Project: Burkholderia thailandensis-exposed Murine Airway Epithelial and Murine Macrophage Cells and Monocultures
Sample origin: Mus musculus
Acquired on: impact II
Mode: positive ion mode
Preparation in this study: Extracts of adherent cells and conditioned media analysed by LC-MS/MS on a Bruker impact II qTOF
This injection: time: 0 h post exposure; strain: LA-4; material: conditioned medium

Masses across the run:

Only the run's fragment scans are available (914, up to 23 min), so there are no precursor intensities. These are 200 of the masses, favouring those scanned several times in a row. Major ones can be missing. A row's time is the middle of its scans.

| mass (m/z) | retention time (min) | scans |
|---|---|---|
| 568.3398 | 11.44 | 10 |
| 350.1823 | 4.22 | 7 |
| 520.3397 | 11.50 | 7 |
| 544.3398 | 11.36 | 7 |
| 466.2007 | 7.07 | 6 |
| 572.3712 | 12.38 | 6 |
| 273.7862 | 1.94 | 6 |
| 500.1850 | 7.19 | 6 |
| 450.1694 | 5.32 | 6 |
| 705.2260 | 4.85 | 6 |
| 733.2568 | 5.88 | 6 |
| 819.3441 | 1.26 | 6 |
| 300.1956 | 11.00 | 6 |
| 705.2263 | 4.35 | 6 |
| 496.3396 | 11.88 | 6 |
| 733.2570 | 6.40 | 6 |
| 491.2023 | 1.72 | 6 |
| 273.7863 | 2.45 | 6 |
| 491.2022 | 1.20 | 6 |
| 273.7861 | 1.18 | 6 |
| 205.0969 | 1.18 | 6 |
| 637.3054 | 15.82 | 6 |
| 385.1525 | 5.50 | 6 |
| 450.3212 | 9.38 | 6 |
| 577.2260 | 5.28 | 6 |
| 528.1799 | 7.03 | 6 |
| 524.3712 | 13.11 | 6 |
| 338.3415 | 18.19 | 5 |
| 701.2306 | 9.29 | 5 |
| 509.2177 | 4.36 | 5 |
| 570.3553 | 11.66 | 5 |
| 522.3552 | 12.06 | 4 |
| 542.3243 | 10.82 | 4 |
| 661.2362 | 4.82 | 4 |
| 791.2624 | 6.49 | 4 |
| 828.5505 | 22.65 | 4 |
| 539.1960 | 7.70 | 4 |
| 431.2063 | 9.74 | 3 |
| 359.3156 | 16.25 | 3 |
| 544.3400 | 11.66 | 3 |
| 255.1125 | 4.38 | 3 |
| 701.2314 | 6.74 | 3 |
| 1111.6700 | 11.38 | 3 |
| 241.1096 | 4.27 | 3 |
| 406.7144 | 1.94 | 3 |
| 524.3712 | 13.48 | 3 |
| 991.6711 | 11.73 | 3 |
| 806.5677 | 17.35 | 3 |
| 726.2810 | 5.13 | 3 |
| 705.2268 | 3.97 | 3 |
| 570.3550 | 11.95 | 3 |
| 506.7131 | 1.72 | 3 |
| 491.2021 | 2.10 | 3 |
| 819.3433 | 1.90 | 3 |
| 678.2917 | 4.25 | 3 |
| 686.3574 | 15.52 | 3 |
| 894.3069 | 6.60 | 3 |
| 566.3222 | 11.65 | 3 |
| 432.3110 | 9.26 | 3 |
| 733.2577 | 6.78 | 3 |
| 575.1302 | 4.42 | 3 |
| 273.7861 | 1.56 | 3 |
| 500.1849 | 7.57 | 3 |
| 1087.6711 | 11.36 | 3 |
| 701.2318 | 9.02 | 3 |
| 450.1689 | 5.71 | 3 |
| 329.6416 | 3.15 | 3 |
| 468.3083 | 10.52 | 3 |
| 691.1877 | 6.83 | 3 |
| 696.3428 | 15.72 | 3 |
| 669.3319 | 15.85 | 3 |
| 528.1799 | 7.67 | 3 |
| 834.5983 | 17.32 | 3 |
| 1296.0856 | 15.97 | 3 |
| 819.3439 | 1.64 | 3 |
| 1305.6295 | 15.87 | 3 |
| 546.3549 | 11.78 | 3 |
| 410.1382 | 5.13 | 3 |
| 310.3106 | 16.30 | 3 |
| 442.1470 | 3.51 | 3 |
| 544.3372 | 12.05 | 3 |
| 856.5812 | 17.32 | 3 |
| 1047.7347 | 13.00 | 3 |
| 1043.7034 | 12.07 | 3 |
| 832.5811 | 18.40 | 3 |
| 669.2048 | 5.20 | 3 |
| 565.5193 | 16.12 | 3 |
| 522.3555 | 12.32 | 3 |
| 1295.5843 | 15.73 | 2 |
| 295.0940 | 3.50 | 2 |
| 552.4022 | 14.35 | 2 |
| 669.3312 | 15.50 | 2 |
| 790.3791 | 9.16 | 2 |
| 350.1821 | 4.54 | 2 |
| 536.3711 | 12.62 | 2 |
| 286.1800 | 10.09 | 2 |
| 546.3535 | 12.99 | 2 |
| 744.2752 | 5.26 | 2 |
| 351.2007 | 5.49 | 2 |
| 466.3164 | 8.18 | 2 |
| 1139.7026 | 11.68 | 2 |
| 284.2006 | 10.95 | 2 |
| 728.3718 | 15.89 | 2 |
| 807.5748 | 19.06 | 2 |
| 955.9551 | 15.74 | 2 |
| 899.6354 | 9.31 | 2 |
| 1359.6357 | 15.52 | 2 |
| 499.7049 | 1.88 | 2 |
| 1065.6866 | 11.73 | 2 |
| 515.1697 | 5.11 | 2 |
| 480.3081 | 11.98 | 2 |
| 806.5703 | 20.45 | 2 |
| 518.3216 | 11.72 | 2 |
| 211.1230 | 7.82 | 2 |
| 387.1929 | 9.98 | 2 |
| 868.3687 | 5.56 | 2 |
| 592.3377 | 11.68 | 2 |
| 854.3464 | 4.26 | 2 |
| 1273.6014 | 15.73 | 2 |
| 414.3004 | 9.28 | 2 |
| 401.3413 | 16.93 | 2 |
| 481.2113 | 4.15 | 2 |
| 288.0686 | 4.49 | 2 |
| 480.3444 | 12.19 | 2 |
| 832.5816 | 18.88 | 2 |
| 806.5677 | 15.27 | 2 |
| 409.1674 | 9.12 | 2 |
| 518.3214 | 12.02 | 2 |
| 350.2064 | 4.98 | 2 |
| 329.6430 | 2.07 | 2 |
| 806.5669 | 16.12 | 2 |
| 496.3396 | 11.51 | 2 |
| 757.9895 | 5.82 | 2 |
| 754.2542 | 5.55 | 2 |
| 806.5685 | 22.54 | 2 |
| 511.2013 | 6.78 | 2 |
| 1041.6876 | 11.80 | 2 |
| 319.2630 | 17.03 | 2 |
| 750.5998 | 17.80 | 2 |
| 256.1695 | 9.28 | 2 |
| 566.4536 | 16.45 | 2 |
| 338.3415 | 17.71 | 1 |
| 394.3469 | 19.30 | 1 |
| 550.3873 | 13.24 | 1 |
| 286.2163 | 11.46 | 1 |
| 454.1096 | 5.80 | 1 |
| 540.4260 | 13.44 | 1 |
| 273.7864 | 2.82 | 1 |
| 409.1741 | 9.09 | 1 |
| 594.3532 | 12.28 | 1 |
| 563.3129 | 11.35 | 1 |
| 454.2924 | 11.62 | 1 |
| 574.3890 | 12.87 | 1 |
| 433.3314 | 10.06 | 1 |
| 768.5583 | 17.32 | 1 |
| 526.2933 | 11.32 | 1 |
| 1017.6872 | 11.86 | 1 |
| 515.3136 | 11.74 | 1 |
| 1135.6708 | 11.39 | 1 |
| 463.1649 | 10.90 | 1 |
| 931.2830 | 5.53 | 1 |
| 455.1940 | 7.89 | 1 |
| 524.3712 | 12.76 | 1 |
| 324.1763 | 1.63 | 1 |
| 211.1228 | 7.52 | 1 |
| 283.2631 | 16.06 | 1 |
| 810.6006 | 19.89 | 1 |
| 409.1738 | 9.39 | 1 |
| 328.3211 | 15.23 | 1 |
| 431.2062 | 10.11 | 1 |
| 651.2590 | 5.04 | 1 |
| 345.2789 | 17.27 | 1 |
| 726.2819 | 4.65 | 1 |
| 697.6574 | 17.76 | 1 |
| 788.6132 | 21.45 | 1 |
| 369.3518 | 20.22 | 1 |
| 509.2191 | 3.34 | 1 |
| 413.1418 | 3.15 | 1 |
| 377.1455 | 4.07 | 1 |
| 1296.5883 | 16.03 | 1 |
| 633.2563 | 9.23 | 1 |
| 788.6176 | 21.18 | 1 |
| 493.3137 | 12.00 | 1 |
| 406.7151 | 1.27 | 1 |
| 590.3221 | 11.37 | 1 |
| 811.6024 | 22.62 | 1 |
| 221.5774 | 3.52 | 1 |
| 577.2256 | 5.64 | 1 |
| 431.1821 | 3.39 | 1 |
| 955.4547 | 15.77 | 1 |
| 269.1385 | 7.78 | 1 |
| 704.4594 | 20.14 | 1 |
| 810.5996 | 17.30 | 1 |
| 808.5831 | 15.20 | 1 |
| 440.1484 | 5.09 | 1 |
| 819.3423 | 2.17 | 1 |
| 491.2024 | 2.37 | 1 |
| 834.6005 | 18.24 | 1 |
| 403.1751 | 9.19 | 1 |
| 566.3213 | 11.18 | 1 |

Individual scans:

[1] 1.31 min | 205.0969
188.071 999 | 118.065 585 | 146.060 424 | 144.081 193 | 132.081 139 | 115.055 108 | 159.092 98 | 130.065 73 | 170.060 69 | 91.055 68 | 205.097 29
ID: Putatively Tryptophan (C11H12N2O2, [M+H]+): NC(Cc1c[nH]c2ccccc12)C(=O)O. (Organoheterocyclic compounds > Indoles and derivatives).
Annotated peaks:
  91.055 C7H7+
  115.055 C9H7+ (C2H6N2O2 lost)
  118.065 C8H8N+ (*c1c[nH]c2ccccc12)
  130.065 C9H8N+ indolylmethyl (quinolinium)
  132.081 C9H10N+ (*Cc1c[nH]c2ccccc12)
  144.081 C10H10N+ (CH3NO2 lost)
  146.060 C9H8NO+ (C2H5NO lost)
  159.092 C10H11N2+ tryptophan immonium
  170.060 C11H8NO+ (H2O + NH3 lost)
  188.071 C11H10NO2+ (NH3 lost)
  205.097 C11H13N2O2+ precursor

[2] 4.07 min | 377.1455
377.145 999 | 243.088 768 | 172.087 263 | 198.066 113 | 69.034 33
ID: Tentatively Riboflavin, Cc1cc2nc3c(=O)[nH]c(=O)nc-3n(CC(O)C(O)C(O)CO)c2cc1C (C17H20N4O6, [M+H]+). Class: Pteridines and derivatives.
Annotated peaks:
  69.034 C4H5O+
  172.087 C10H10N3+
  198.066 C11H8N3O+
  243.088 C12H11N4O2+
  377.145 C17H21N4O6+ precursor
Structure candidates for C17H20N4O6 [M+H]+, most likely first:
  Riboflavin, Cc1cc2nc3c(=O)[nH]c(=O)nc-3n(CC(O)C(O)C(O)CO)c2cc1C, p=0.70
  Cc1cc2nc3[nH]c(=O)n(CC(O)C(O)C(O)CO)c(=O)c3nc2cc1C, p=0.10
  Cc1cccc2c1nc1c(=O)n(C)c(=O)nc-1n2CC(O)C(O)C(O)CO, p=0.07
  Cc1cc2nc(-c3nnco3)c(=O)n(CC(O)C(O)C(O)CO)c2cc1C, p=0.04
  something else, p=0.09

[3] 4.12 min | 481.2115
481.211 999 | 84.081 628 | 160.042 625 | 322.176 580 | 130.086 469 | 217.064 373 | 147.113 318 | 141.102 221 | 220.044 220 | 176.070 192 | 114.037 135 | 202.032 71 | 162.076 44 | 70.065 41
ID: Tentatively penicilloyl polylysine, CC1(C)SC(C(NC(=O)Cc2ccccc2)C(=O)NCCCCC(N)C(=O)O)NC1C(=O)O (C22H32N4O6S, [M+H]+).
Annotated peaks:
  70.065 C4H8N+
  84.081 C5H10N+
  114.037 C5H8NS+
  130.086 C6H12NO2+
  141.102 C7H13N2O+
  147.113 C6H15N2O2+
  160.042 C6H10NO2S+
  162.076 C6H12NO4+
  176.070 C10H10NO2+
  202.032 C11H8NOS+
  220.044 C11H10NO2S+
  322.176 C16H24N3O4+
  481.211 C22H33N4O6S+ precursor
Structure candidates for C22H32N4O6S [M+H]+, most likely first:
  penicilloyl polylysine, CC1(C)SC(C(NC(=O)Cc2ccccc2)C(=O)NCCCCC(N)C(=O)O)NC1C(=O)O, p=0.62
  something else, p=0.38

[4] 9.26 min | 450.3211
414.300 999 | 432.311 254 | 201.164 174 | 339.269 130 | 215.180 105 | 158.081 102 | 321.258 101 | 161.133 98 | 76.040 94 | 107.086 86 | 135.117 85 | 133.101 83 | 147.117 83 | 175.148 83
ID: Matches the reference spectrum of Glycoursodeoxycholic acid. Formula C26H43NO5, ion [M+H]+, structure CC(CCC(=O)NCC(=O)O)C1CCC2C3C(O)CC4CC(O)CCC4(C)C3CCC12C. Ambiguous: glycodeoxycholic acid (CC(CCC(=O)NCC(=O)O)C1CCC2C3CCC4CC(O)CCC4(C)C3CC(O)C12C) fits too. (Lipids and lipid-like molecules > Steroids and steroid derivatives).
Annotated peaks:
  76.040 C2H6NO2+
  107.086 C8H11+
  133.101 C10H13+
  135.117 C10H15+
  147.117 C11H15+
  158.081 C7H12NO3+
  161.133 C12H17+
  175.148 C13H19+
  201.164 C15H21+
  215.180 C16H23+
  321.258 C24H33+
  339.269 C24H35O+
  414.300 C26H40NO3+ (2 H2O lost)
  432.311 C26H42NO4+ (H2O lost)

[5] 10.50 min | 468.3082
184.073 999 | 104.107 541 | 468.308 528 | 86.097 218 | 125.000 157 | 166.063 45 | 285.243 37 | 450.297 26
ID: Lipid: LPC 14:0 (C22H46NO7P, [M+H]+).
Annotated peaks:
  86.097 C5H12N+
  104.107 C5H14NO+
  125.000 C2H6O4P+
  166.063 C5H13NO3P+
  184.073 C5H15NO4P+
  468.308 C22H47NO7P+ precursor

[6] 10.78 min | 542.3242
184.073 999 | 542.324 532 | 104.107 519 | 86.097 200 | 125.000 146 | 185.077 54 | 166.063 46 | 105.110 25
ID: [M+H]+ of LPC 20:5, C28H48NO7P (rule-based lipid annotation). Double-bond position and branching are not determined.
Annotated peaks:
  86.097 C5H12N+
  104.107 C5H14NO+
  125.000 C2H6O4P+
  166.063 C5H13NO3P+
  184.073 C5H15NO4P+
  542.324 C28H49NO7P+ precursor

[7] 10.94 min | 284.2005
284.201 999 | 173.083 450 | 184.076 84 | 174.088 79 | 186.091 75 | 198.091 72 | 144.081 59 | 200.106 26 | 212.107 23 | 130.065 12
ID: Tentatively 3-methyl-2-[(E)-non-2-enyl]-1H-quinolin-4-one, CCCCCCC=CCc1[nH]c2ccccc2c(=O)c1C (C19H25NO, [M+H]+). Class: Quinolines and derivatives.
Annotated peaks:
  144.081 C10H10N+
  173.083 C11H11NO+•
  184.076 C12H10NO+
  186.091 C12H12NO+ (C7H14 lost)
  198.091 C13H12NO+ (C6H14 lost)
  200.106 C13H14NO+ (C6H12 lost)
  212.107 C14H14NO+ (C5H12 lost)
  284.201 C19H26NO+ precursor
Structure candidates for C19H25NO [M+H]+, most likely first:
  3-methyl-2-[(E)-non-2-enyl]-1H-quinolin-4-one, CCCCCCC=CCc1[nH]c2ccccc2c(=O)c1C, p=0.62
  2-methyl-3-[(Z)-non-2-enyl]-1H-quinolin-4-one, CCCCCCC=CCc1c(C)[nH]c2ccccc2c1=O, p=0.06
  something else, p=0.32

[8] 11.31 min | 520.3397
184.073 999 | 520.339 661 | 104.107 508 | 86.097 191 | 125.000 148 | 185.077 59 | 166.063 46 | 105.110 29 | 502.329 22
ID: Level 3: LPC 18:2 | C26H50NO7P | [M+H]+.
Annotated peaks:
  86.097 C5H12N+
  104.107 C5H14NO+
  125.000 C2H6O4P+
  166.063 C5H13NO3P+
  184.073 C5H15NO4P+
  520.339 C26H51NO7P+ precursor

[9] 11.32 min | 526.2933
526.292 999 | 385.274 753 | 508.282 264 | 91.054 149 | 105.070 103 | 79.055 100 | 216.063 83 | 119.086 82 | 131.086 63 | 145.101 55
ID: LPE 22:6, C27H44NO7P, [M+H]+; lysophosphatidylethanolamine by its class-specific fragments.
Annotated peaks:
  79.055 C6H7+
  91.054 C7H7+
  105.070 C8H9+
  119.086 C9H11+
  131.086 C10H11+
  145.101 C11H13+
  216.063 C5H15NO6P+
  385.274 C25H37O3+
  508.282 C27H43NO6P+ (H2O lost)
  526.292 C27H45NO7P+ precursor

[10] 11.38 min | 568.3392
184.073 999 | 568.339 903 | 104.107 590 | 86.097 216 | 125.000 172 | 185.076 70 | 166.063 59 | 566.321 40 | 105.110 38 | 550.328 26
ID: lysophosphatidylcholine; LPC 22:6; C30H50NO7P; [M+H]+. The chain is known only by its carbons and double bonds.
Annotated peaks:
  86.097 C5H12N+
  104.107 C5H14NO+
  125.000 C2H6O4P+
  166.063 C5H13NO3P+
  184.073 C5H15NO4P+
  568.339 C30H51NO7P+ precursor

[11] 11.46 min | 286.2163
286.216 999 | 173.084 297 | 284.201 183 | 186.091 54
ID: [M+H]+ of C19H27NO, probably HMNQ, CCCCCCCCCc1[nH]c2ccccc2c(=O)c1C. Class: Quinolines and derivatives.
Annotated peaks:
  173.084 C11H11NO+•
  186.091 C12H12NO+ (*CCc1[nH]c2ccccc2c(=O)c1C)
  286.216 C19H28NO+ precursor
Structure candidates for C19H27NO [M+H]+, most likely first:
  HMNQ, CCCCCCCCCc1[nH]c2ccccc2c(=O)c1C, p=0.76
  3-methyl-2-nonan-5-yl-1H-quinolin-4-one, CCCCC(CCCC)c1[nH]c2ccccc2c(=O)c1C, p=0.05
  something else, p=0.19

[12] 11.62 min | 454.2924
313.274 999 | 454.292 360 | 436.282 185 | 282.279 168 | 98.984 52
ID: Tentatively the lipid LPE 16:0 (C21H44NO7P, [M+H]+).
Annotated peaks:
  98.984 H4O4P+
  282.279 C18H36NO+
  313.274 C19H37O3+
  436.282 C21H43NO6P+ (H2O lost)
  454.292 C21H45NO7P+ precursor

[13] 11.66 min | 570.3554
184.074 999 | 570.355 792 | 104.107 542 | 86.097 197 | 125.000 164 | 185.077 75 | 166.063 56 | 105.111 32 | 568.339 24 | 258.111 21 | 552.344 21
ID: LPC 22:5, C30H52NO7P, [M+H]+; lysophosphatidylcholine by its class-specific fragments.
Annotated peaks:
  86.097 C5H12N+
  104.107 C5H14NO+
  125.000 C2H6O4P+
  166.063 C5H13NO3P+
  184.074 C5H15NO4P+
  570.355 C30H53NO7P+ precursor

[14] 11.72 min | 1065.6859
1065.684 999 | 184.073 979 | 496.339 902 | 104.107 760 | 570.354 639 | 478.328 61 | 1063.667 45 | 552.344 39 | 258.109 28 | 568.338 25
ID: Probably LPC 18:1, C26H52NO7P, as [2M+Na]+. Another ion of the same compound would help confirm this.
Annotated peaks:
  104.107 C5H14NO+
  478.328 C22H50NNaO6P+
  1065.684 C52H104N2NaO14P2+ precursor

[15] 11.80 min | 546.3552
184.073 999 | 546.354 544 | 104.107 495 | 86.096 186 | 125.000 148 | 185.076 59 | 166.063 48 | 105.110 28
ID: Fragments are those of a lysophosphatidylcholine. Mass fits LPC 20:3, C28H52NO7P, as [M+H]+. Double-bond position and branching are not determined.
Annotated peaks:
  86.096 C5H12N+
  104.107 C5H14NO+
  125.000 C2H6O4P+
  166.063 C5H13NO3P+
  184.073 C5H15NO4P+
  546.354 C28H53NO7P+ precursor

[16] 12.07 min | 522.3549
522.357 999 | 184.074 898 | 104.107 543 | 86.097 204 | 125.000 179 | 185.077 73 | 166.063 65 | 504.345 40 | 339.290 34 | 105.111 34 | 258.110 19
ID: Fragments are those of a lysophosphatidylcholine. Mass fits LPC 18:1, C26H52NO7P, as [M+H]+. Double-bond position and branching are not determined.
Annotated peaks:
  86.097 C5H12N+
  104.107 C5H14NO+
  125.000 C2H6O4P+
  166.063 C5H13NO3P+
  184.074 C5H15NO4P+
  504.345 C26H51NO6P+ (H2O lost)
  522.357 C26H53NO7P+ precursor

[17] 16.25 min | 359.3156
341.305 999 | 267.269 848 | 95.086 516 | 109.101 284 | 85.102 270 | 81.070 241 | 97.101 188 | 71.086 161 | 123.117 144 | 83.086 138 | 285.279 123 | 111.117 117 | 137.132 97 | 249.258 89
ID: [M+H]+ of C21H42O4. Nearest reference: MG 18:0; the fit is partial. The spectrum gives chain length, not branching or attachment site.
Annotated peaks:
  71.086 C5H11+
  81.070 C6H9+
  83.086 C6H11+
  85.102 C6H13+
  95.086 C7H11+
  97.101 C7H13+
  109.101 C8H13+
  111.117 C8H15+
  123.117 C9H15+
  137.132 C10H17+
  249.258 C18H33+
  267.269 C18H35O+ (C3H8O3 lost)
  285.279 C18H37O2+ (C3H6O2 lost)
  341.305 C21H41O3+ (H2O lost)

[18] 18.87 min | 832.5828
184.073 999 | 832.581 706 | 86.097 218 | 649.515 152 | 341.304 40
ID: Tentatively the lipid PC 40:7 (C48H82NO8P, [M+H]+).
Annotated peaks:
  86.097 C5H12N+
  184.073 C5H15NO4P+
  832.581 C48H83NO8P+ precursor

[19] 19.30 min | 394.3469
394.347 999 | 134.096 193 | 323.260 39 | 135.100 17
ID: Tentatively DODPA, CC(C)(C)CC(C)(C)c1ccc(Nc2ccc(C(C)(C)CC(C)(C)C)cc2)cc1 (C28H43N, [M+H]+). Class: Benzene and substituted derivatives.
Annotated peaks:
  134.096 C9H12N+
  323.260 C23H33N+•
  394.347 C28H44N+ precursor
Structure candidates for C28H43N [M+H]+, most likely first:
  DODPA, CC(C)(C)CC(C)(C)c1ccc(Nc2ccc(C(C)(C)CC(C)(C)C)cc2)cc1, p=0.57
  CCCCCC(C)(C)c1ccc(Nc2ccc(C(C)(C)CCCCC)cc2)cc1, p=0.05
  CCC(C)(C)C(C)(C)c1ccc(Nc2ccc(C(C)(C)C(C)(C)CC)cc2)cc1, p=0.05
  something else, p=0.33

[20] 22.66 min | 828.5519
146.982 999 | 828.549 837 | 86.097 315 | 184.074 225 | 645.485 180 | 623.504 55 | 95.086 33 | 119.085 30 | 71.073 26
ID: Probably PC 38:6, C46H80NO8P, as [M+Na]+.
Annotated peaks:
  86.097 C5H12N+
  146.982 C2H5NaO4P+
  623.504 C41H67O4+
  828.549 C46H80NNaO8P+ precursor

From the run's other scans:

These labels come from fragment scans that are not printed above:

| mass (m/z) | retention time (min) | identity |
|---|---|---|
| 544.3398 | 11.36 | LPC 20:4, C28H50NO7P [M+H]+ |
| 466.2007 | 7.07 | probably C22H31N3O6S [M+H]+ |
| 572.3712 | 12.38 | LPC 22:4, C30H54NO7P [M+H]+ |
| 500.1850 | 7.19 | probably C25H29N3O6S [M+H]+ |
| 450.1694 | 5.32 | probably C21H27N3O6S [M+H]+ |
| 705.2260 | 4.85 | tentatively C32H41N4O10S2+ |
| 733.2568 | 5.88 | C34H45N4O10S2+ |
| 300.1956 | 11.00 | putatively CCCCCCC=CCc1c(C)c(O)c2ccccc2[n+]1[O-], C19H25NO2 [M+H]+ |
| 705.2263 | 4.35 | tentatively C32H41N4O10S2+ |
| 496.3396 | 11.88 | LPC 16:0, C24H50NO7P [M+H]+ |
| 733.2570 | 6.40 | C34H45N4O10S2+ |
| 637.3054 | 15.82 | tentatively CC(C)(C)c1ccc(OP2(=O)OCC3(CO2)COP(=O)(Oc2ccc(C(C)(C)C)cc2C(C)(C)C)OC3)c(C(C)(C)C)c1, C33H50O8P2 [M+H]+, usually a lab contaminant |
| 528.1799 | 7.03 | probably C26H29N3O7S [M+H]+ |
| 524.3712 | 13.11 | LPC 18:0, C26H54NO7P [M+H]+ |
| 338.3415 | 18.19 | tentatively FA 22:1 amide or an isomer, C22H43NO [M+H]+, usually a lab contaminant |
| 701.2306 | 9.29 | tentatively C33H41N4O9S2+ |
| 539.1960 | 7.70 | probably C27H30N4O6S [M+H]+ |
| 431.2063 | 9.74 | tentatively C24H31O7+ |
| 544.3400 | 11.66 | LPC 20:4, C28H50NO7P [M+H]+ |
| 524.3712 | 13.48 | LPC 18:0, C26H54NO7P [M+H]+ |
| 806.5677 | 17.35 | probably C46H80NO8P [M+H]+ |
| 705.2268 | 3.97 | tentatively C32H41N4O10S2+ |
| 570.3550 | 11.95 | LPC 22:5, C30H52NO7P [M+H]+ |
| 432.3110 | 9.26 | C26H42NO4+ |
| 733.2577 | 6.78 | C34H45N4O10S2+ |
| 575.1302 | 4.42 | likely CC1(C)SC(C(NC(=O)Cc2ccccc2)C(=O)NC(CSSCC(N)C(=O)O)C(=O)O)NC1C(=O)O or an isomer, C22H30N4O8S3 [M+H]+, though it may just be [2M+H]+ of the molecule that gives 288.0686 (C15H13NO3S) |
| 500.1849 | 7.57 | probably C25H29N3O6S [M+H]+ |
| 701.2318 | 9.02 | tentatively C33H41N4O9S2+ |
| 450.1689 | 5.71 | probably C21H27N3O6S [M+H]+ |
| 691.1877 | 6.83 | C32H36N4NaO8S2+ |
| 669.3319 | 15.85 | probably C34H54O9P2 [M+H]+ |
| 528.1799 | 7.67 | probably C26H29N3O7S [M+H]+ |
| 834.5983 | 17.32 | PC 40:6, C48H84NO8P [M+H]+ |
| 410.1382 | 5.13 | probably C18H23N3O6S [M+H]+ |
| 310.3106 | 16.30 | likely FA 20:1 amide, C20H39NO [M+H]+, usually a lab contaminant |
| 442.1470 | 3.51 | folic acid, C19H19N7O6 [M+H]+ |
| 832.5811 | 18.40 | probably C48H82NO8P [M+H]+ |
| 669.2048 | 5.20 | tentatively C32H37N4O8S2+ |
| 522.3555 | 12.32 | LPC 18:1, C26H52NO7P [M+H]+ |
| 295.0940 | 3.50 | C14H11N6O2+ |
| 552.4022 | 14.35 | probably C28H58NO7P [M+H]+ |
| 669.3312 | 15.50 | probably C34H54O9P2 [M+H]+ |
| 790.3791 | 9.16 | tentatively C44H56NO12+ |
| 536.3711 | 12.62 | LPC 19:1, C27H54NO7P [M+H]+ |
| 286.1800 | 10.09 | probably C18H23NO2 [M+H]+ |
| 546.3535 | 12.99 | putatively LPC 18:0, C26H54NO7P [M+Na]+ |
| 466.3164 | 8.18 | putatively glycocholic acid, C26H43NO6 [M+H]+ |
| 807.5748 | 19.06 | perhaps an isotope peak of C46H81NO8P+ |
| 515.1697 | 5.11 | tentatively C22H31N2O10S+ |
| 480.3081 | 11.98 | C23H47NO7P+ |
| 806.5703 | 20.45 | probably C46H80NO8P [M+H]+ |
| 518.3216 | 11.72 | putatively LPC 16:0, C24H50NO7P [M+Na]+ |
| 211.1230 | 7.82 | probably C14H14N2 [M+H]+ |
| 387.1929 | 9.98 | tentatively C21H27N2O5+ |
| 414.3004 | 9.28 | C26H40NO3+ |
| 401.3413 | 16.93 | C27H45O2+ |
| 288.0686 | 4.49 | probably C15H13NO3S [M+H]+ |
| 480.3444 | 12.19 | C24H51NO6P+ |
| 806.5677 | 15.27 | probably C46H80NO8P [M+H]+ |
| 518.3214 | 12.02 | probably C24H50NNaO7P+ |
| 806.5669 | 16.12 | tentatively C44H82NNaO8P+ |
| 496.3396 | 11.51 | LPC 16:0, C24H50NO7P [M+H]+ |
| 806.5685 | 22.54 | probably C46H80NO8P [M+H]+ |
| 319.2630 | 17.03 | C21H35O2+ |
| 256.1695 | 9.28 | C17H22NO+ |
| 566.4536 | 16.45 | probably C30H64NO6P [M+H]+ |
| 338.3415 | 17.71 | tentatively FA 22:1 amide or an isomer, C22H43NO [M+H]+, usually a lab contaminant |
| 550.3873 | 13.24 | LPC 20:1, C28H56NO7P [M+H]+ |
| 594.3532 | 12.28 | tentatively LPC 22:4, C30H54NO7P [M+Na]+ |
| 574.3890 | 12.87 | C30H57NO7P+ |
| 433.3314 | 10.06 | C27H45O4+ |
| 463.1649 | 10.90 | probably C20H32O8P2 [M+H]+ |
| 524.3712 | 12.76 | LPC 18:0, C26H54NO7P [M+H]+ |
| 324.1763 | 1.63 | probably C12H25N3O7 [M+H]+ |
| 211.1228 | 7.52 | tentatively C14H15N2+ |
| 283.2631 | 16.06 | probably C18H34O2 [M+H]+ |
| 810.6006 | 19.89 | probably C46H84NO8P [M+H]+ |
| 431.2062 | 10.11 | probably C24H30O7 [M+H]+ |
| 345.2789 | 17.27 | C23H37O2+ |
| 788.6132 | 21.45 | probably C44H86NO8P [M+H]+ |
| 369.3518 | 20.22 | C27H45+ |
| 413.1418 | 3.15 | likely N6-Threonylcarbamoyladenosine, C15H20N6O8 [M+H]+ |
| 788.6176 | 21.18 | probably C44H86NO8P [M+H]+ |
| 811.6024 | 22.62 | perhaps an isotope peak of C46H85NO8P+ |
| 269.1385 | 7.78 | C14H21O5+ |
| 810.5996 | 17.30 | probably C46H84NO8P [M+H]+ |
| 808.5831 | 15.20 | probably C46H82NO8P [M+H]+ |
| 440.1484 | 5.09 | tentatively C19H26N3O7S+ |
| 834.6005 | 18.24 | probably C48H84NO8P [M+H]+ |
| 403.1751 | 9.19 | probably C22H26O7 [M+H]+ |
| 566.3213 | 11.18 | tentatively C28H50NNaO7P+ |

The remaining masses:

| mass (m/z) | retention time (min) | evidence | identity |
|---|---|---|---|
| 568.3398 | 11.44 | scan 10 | LPC 22:6, C30H50NO7P [M+H]+ |
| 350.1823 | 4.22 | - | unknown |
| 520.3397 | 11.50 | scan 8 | LPC 18:2, C26H50NO7P [M+H]+ |
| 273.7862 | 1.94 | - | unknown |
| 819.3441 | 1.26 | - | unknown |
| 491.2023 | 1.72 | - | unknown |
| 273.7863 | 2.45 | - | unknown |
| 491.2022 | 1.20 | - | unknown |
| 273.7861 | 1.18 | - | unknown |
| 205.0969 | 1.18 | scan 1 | putatively Tryptophan, C11H12N2O2 [M+H]+ |
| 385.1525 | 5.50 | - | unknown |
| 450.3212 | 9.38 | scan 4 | putatively Glycoursodeoxycholic acid or an isomer, C26H43NO5 [M+H]+ |
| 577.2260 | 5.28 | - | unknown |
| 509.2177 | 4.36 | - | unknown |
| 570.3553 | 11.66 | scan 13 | LPC 22:5, C30H52NO7P [M+H]+ |
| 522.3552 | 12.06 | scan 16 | LPC 18:1, C26H52NO7P [M+H]+ |
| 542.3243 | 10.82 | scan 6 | LPC 20:5, C28H48NO7P [M+H]+ |
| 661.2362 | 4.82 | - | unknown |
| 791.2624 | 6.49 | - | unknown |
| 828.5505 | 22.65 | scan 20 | likely PC 38:6, C46H80NO8P [M+Na]+ |
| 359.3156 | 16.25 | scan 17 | tentatively MG 18:0 or an isomer, C21H42O4 [M+H]+ |
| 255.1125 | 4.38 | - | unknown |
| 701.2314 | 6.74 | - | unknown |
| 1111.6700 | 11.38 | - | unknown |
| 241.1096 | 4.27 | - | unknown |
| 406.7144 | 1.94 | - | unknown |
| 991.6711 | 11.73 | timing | probably [2M+H]+ of the molecule that gives 518.3216 (putatively LPC 16:0) |
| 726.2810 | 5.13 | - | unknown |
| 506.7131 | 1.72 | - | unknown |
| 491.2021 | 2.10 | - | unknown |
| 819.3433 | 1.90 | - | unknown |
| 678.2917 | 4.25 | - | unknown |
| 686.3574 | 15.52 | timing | probably [M+NH4]+ of the molecule that gives 669.3312 (C34H54O9P2) |
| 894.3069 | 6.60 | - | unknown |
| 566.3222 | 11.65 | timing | probably [M+Na]+ of the molecule that gives 544.3400 (LPC 20:4) |
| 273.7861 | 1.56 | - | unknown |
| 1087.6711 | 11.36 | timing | probably [2M+H]+ of the molecule that gives 544.3398 (LPC 20:4) |
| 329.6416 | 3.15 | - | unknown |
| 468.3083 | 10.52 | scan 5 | LPC 14:0, C22H46NO7P [M+H]+ |
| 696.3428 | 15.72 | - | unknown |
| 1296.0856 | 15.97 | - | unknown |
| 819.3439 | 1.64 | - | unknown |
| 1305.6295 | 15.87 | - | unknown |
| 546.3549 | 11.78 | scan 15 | LPC 20:3, C28H52NO7P [M+H]+ |
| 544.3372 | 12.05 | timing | probably [M+Na]+ of the molecule that gives 522.3552 (LPC 18:1) |
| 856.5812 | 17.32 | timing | probably [M+Na]+ of the molecule that gives 834.5983 (PC 40:6) |
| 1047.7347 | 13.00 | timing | probably [2M+H]+ of the molecule that gives 546.3535 (putatively LPC 18:0) |
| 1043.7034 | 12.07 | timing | probably [2M+H]+ of the molecule that gives 522.3552 (LPC 18:1) |
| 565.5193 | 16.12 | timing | probably [2M+H]+ of the molecule that gives 283.2631 (C18H34O2) |
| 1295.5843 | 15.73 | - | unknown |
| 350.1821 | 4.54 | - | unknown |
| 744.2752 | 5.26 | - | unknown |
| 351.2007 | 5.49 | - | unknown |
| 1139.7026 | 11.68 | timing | probably [2M+H]+ of the molecule that gives 570.3553 (LPC 22:5) |
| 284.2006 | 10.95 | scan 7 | tentatively 3-methyl-2-[(E)-non-2-enyl]-1H-quinolin-4-one, C19H25NO [M+H]+ |
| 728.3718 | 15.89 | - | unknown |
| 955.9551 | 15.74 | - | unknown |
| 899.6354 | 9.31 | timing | probably [2M+H]+ of the molecule that gives 450.3212 (putatively Glycoursodeoxycholic acid or an isomer) |
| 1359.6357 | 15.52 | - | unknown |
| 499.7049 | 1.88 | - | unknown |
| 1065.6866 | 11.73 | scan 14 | likely LPC 18:1, C26H52NO7P [2M+Na]+ |
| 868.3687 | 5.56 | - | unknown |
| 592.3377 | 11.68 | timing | probably [M+Na]+ of the molecule that gives 570.3553 (LPC 22:5) |
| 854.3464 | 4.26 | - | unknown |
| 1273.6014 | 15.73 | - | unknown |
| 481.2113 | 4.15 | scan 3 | tentatively penicilloyl polylysine, C22H32N4O6S [M+H]+ |
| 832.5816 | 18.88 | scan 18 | tentatively PC 40:7, C48H82NO8P [M+H]+ |
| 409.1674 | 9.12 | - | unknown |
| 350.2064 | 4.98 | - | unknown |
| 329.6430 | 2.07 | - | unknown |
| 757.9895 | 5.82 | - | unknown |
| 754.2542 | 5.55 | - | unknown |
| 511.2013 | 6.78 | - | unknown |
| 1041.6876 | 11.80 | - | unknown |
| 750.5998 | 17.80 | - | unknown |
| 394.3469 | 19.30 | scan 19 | tentatively DODPA, C28H43N [M+H]+, usually a lab contaminant |
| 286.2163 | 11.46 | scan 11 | likely HMNQ, C19H27NO [M+H]+ |
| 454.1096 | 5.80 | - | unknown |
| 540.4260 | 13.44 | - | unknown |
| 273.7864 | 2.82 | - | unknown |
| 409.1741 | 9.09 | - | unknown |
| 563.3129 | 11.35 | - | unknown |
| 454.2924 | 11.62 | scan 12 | tentatively LPE 16:0, C21H44NO7P [M+H]+ |
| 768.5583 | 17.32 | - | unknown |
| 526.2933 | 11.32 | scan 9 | LPE 22:6, C27H44NO7P [M+H]+ |
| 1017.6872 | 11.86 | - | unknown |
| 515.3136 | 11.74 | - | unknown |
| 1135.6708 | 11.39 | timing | probably [2M+H]+ of the molecule that gives 568.3398 (LPC 22:6) |
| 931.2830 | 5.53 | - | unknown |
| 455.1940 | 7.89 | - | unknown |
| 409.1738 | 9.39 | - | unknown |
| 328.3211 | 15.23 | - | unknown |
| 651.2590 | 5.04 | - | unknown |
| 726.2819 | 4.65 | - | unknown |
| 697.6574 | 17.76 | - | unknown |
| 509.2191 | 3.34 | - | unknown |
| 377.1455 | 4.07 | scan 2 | tentatively Riboflavin, C17H20N4O6 [M+H]+ |
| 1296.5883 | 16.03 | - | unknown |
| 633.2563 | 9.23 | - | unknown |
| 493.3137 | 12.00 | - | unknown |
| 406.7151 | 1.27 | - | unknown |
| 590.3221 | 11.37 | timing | probably [M+Na]+ of the molecule that gives 568.3398 (LPC 22:6) |
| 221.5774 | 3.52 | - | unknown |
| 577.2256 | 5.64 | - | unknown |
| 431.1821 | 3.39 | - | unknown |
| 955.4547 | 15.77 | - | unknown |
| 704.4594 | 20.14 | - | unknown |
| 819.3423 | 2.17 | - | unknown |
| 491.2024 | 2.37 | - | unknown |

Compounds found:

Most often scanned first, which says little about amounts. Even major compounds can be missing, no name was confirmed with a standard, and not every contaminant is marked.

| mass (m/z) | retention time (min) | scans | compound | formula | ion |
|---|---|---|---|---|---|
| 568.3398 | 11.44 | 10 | LPC 22:6 | C30H50NO7P | [M+H]+ |
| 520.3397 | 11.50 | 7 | LPC 18:2 | C26H50NO7P | [M+H]+ |
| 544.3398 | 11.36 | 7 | LPC 20:4 | C28H50NO7P | [M+H]+ |
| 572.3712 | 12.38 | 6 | LPC 22:4 | C30H54NO7P | [M+H]+ |
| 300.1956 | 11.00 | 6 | putatively CCCCCCC=CCc1c(C)c(O)c2ccccc2[n+]1[O-] | C19H25NO2 | [M+H]+ |
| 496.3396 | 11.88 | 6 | LPC 16:0 | C24H50NO7P | [M+H]+ |
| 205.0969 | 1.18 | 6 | putatively Tryptophan | C11H12N2O2 | [M+H]+ |
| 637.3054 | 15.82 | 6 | tentatively CC(C)(C)c1ccc(OP2(=O)OCC3(CO2)COP(=O)(Oc2ccc(C(C)(C)C)cc2C(C)(C)C)OC3)c(C(C)(C)C)c1, usually a lab contaminant | C33H50O8P2 | [M+H]+ |
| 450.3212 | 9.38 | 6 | putatively Glycoursodeoxycholic acid or an isomer | C26H43NO5 | [M+H]+ |
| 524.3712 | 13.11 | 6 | LPC 18:0 | C26H54NO7P | [M+H]+ |
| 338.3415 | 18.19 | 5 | tentatively FA 22:1 amide or an isomer, usually a lab contaminant | C22H43NO | [M+H]+ |
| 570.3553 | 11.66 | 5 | LPC 22:5 | C30H52NO7P | [M+H]+ |
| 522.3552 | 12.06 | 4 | LPC 18:1 | C26H52NO7P | [M+H]+ |
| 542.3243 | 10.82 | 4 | LPC 20:5 | C28H48NO7P | [M+H]+ |
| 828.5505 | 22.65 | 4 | likely PC 38:6 | C46H80NO8P | [M+Na]+ |
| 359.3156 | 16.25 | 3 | tentatively MG 18:0 or an isomer | C21H42O4 | [M+H]+ |
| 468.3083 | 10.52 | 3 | LPC 14:0 | C22H46NO7P | [M+H]+ |
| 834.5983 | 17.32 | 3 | PC 40:6 | C48H84NO8P | [M+H]+ |
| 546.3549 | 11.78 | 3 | LPC 20:3 | C28H52NO7P | [M+H]+ |
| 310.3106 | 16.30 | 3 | likely FA 20:1 amide, usually a lab contaminant | C20H39NO | [M+H]+ |
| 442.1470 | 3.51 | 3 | folic acid | C19H19N7O6 | [M+H]+ |
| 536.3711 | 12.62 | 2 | LPC 19:1 | C27H54NO7P | [M+H]+ |
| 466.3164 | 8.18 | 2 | putatively glycocholic acid | C26H43NO6 | [M+H]+ |
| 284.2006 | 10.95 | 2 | tentatively 3-methyl-2-[(E)-non-2-enyl]-1H-quinolin-4-one | C19H25NO | [M+H]+ |
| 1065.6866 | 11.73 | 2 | likely LPC 18:1 | C26H52NO7P | [2M+Na]+ |
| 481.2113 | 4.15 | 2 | tentatively penicilloyl polylysine | C22H32N4O6S | [M+H]+ |
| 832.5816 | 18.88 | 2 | tentatively PC 40:7 | C48H82NO8P | [M+H]+ |
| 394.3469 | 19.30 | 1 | tentatively DODPA, usually a lab contaminant | C28H43N | [M+H]+ |
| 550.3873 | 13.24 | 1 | LPC 20:1 | C28H56NO7P | [M+H]+ |
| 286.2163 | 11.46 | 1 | likely HMNQ | C19H27NO | [M+H]+ |
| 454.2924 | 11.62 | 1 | tentatively LPE 16:0 | C21H44NO7P | [M+H]+ |
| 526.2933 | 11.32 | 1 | LPE 22:6 | C27H44NO7P | [M+H]+ |
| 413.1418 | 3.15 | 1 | likely N6-Threonylcarbamoyladenosine | C15H20N6O8 | [M+H]+ |
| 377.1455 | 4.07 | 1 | tentatively Riboflavin | C17H20N4O6 | [M+H]+ |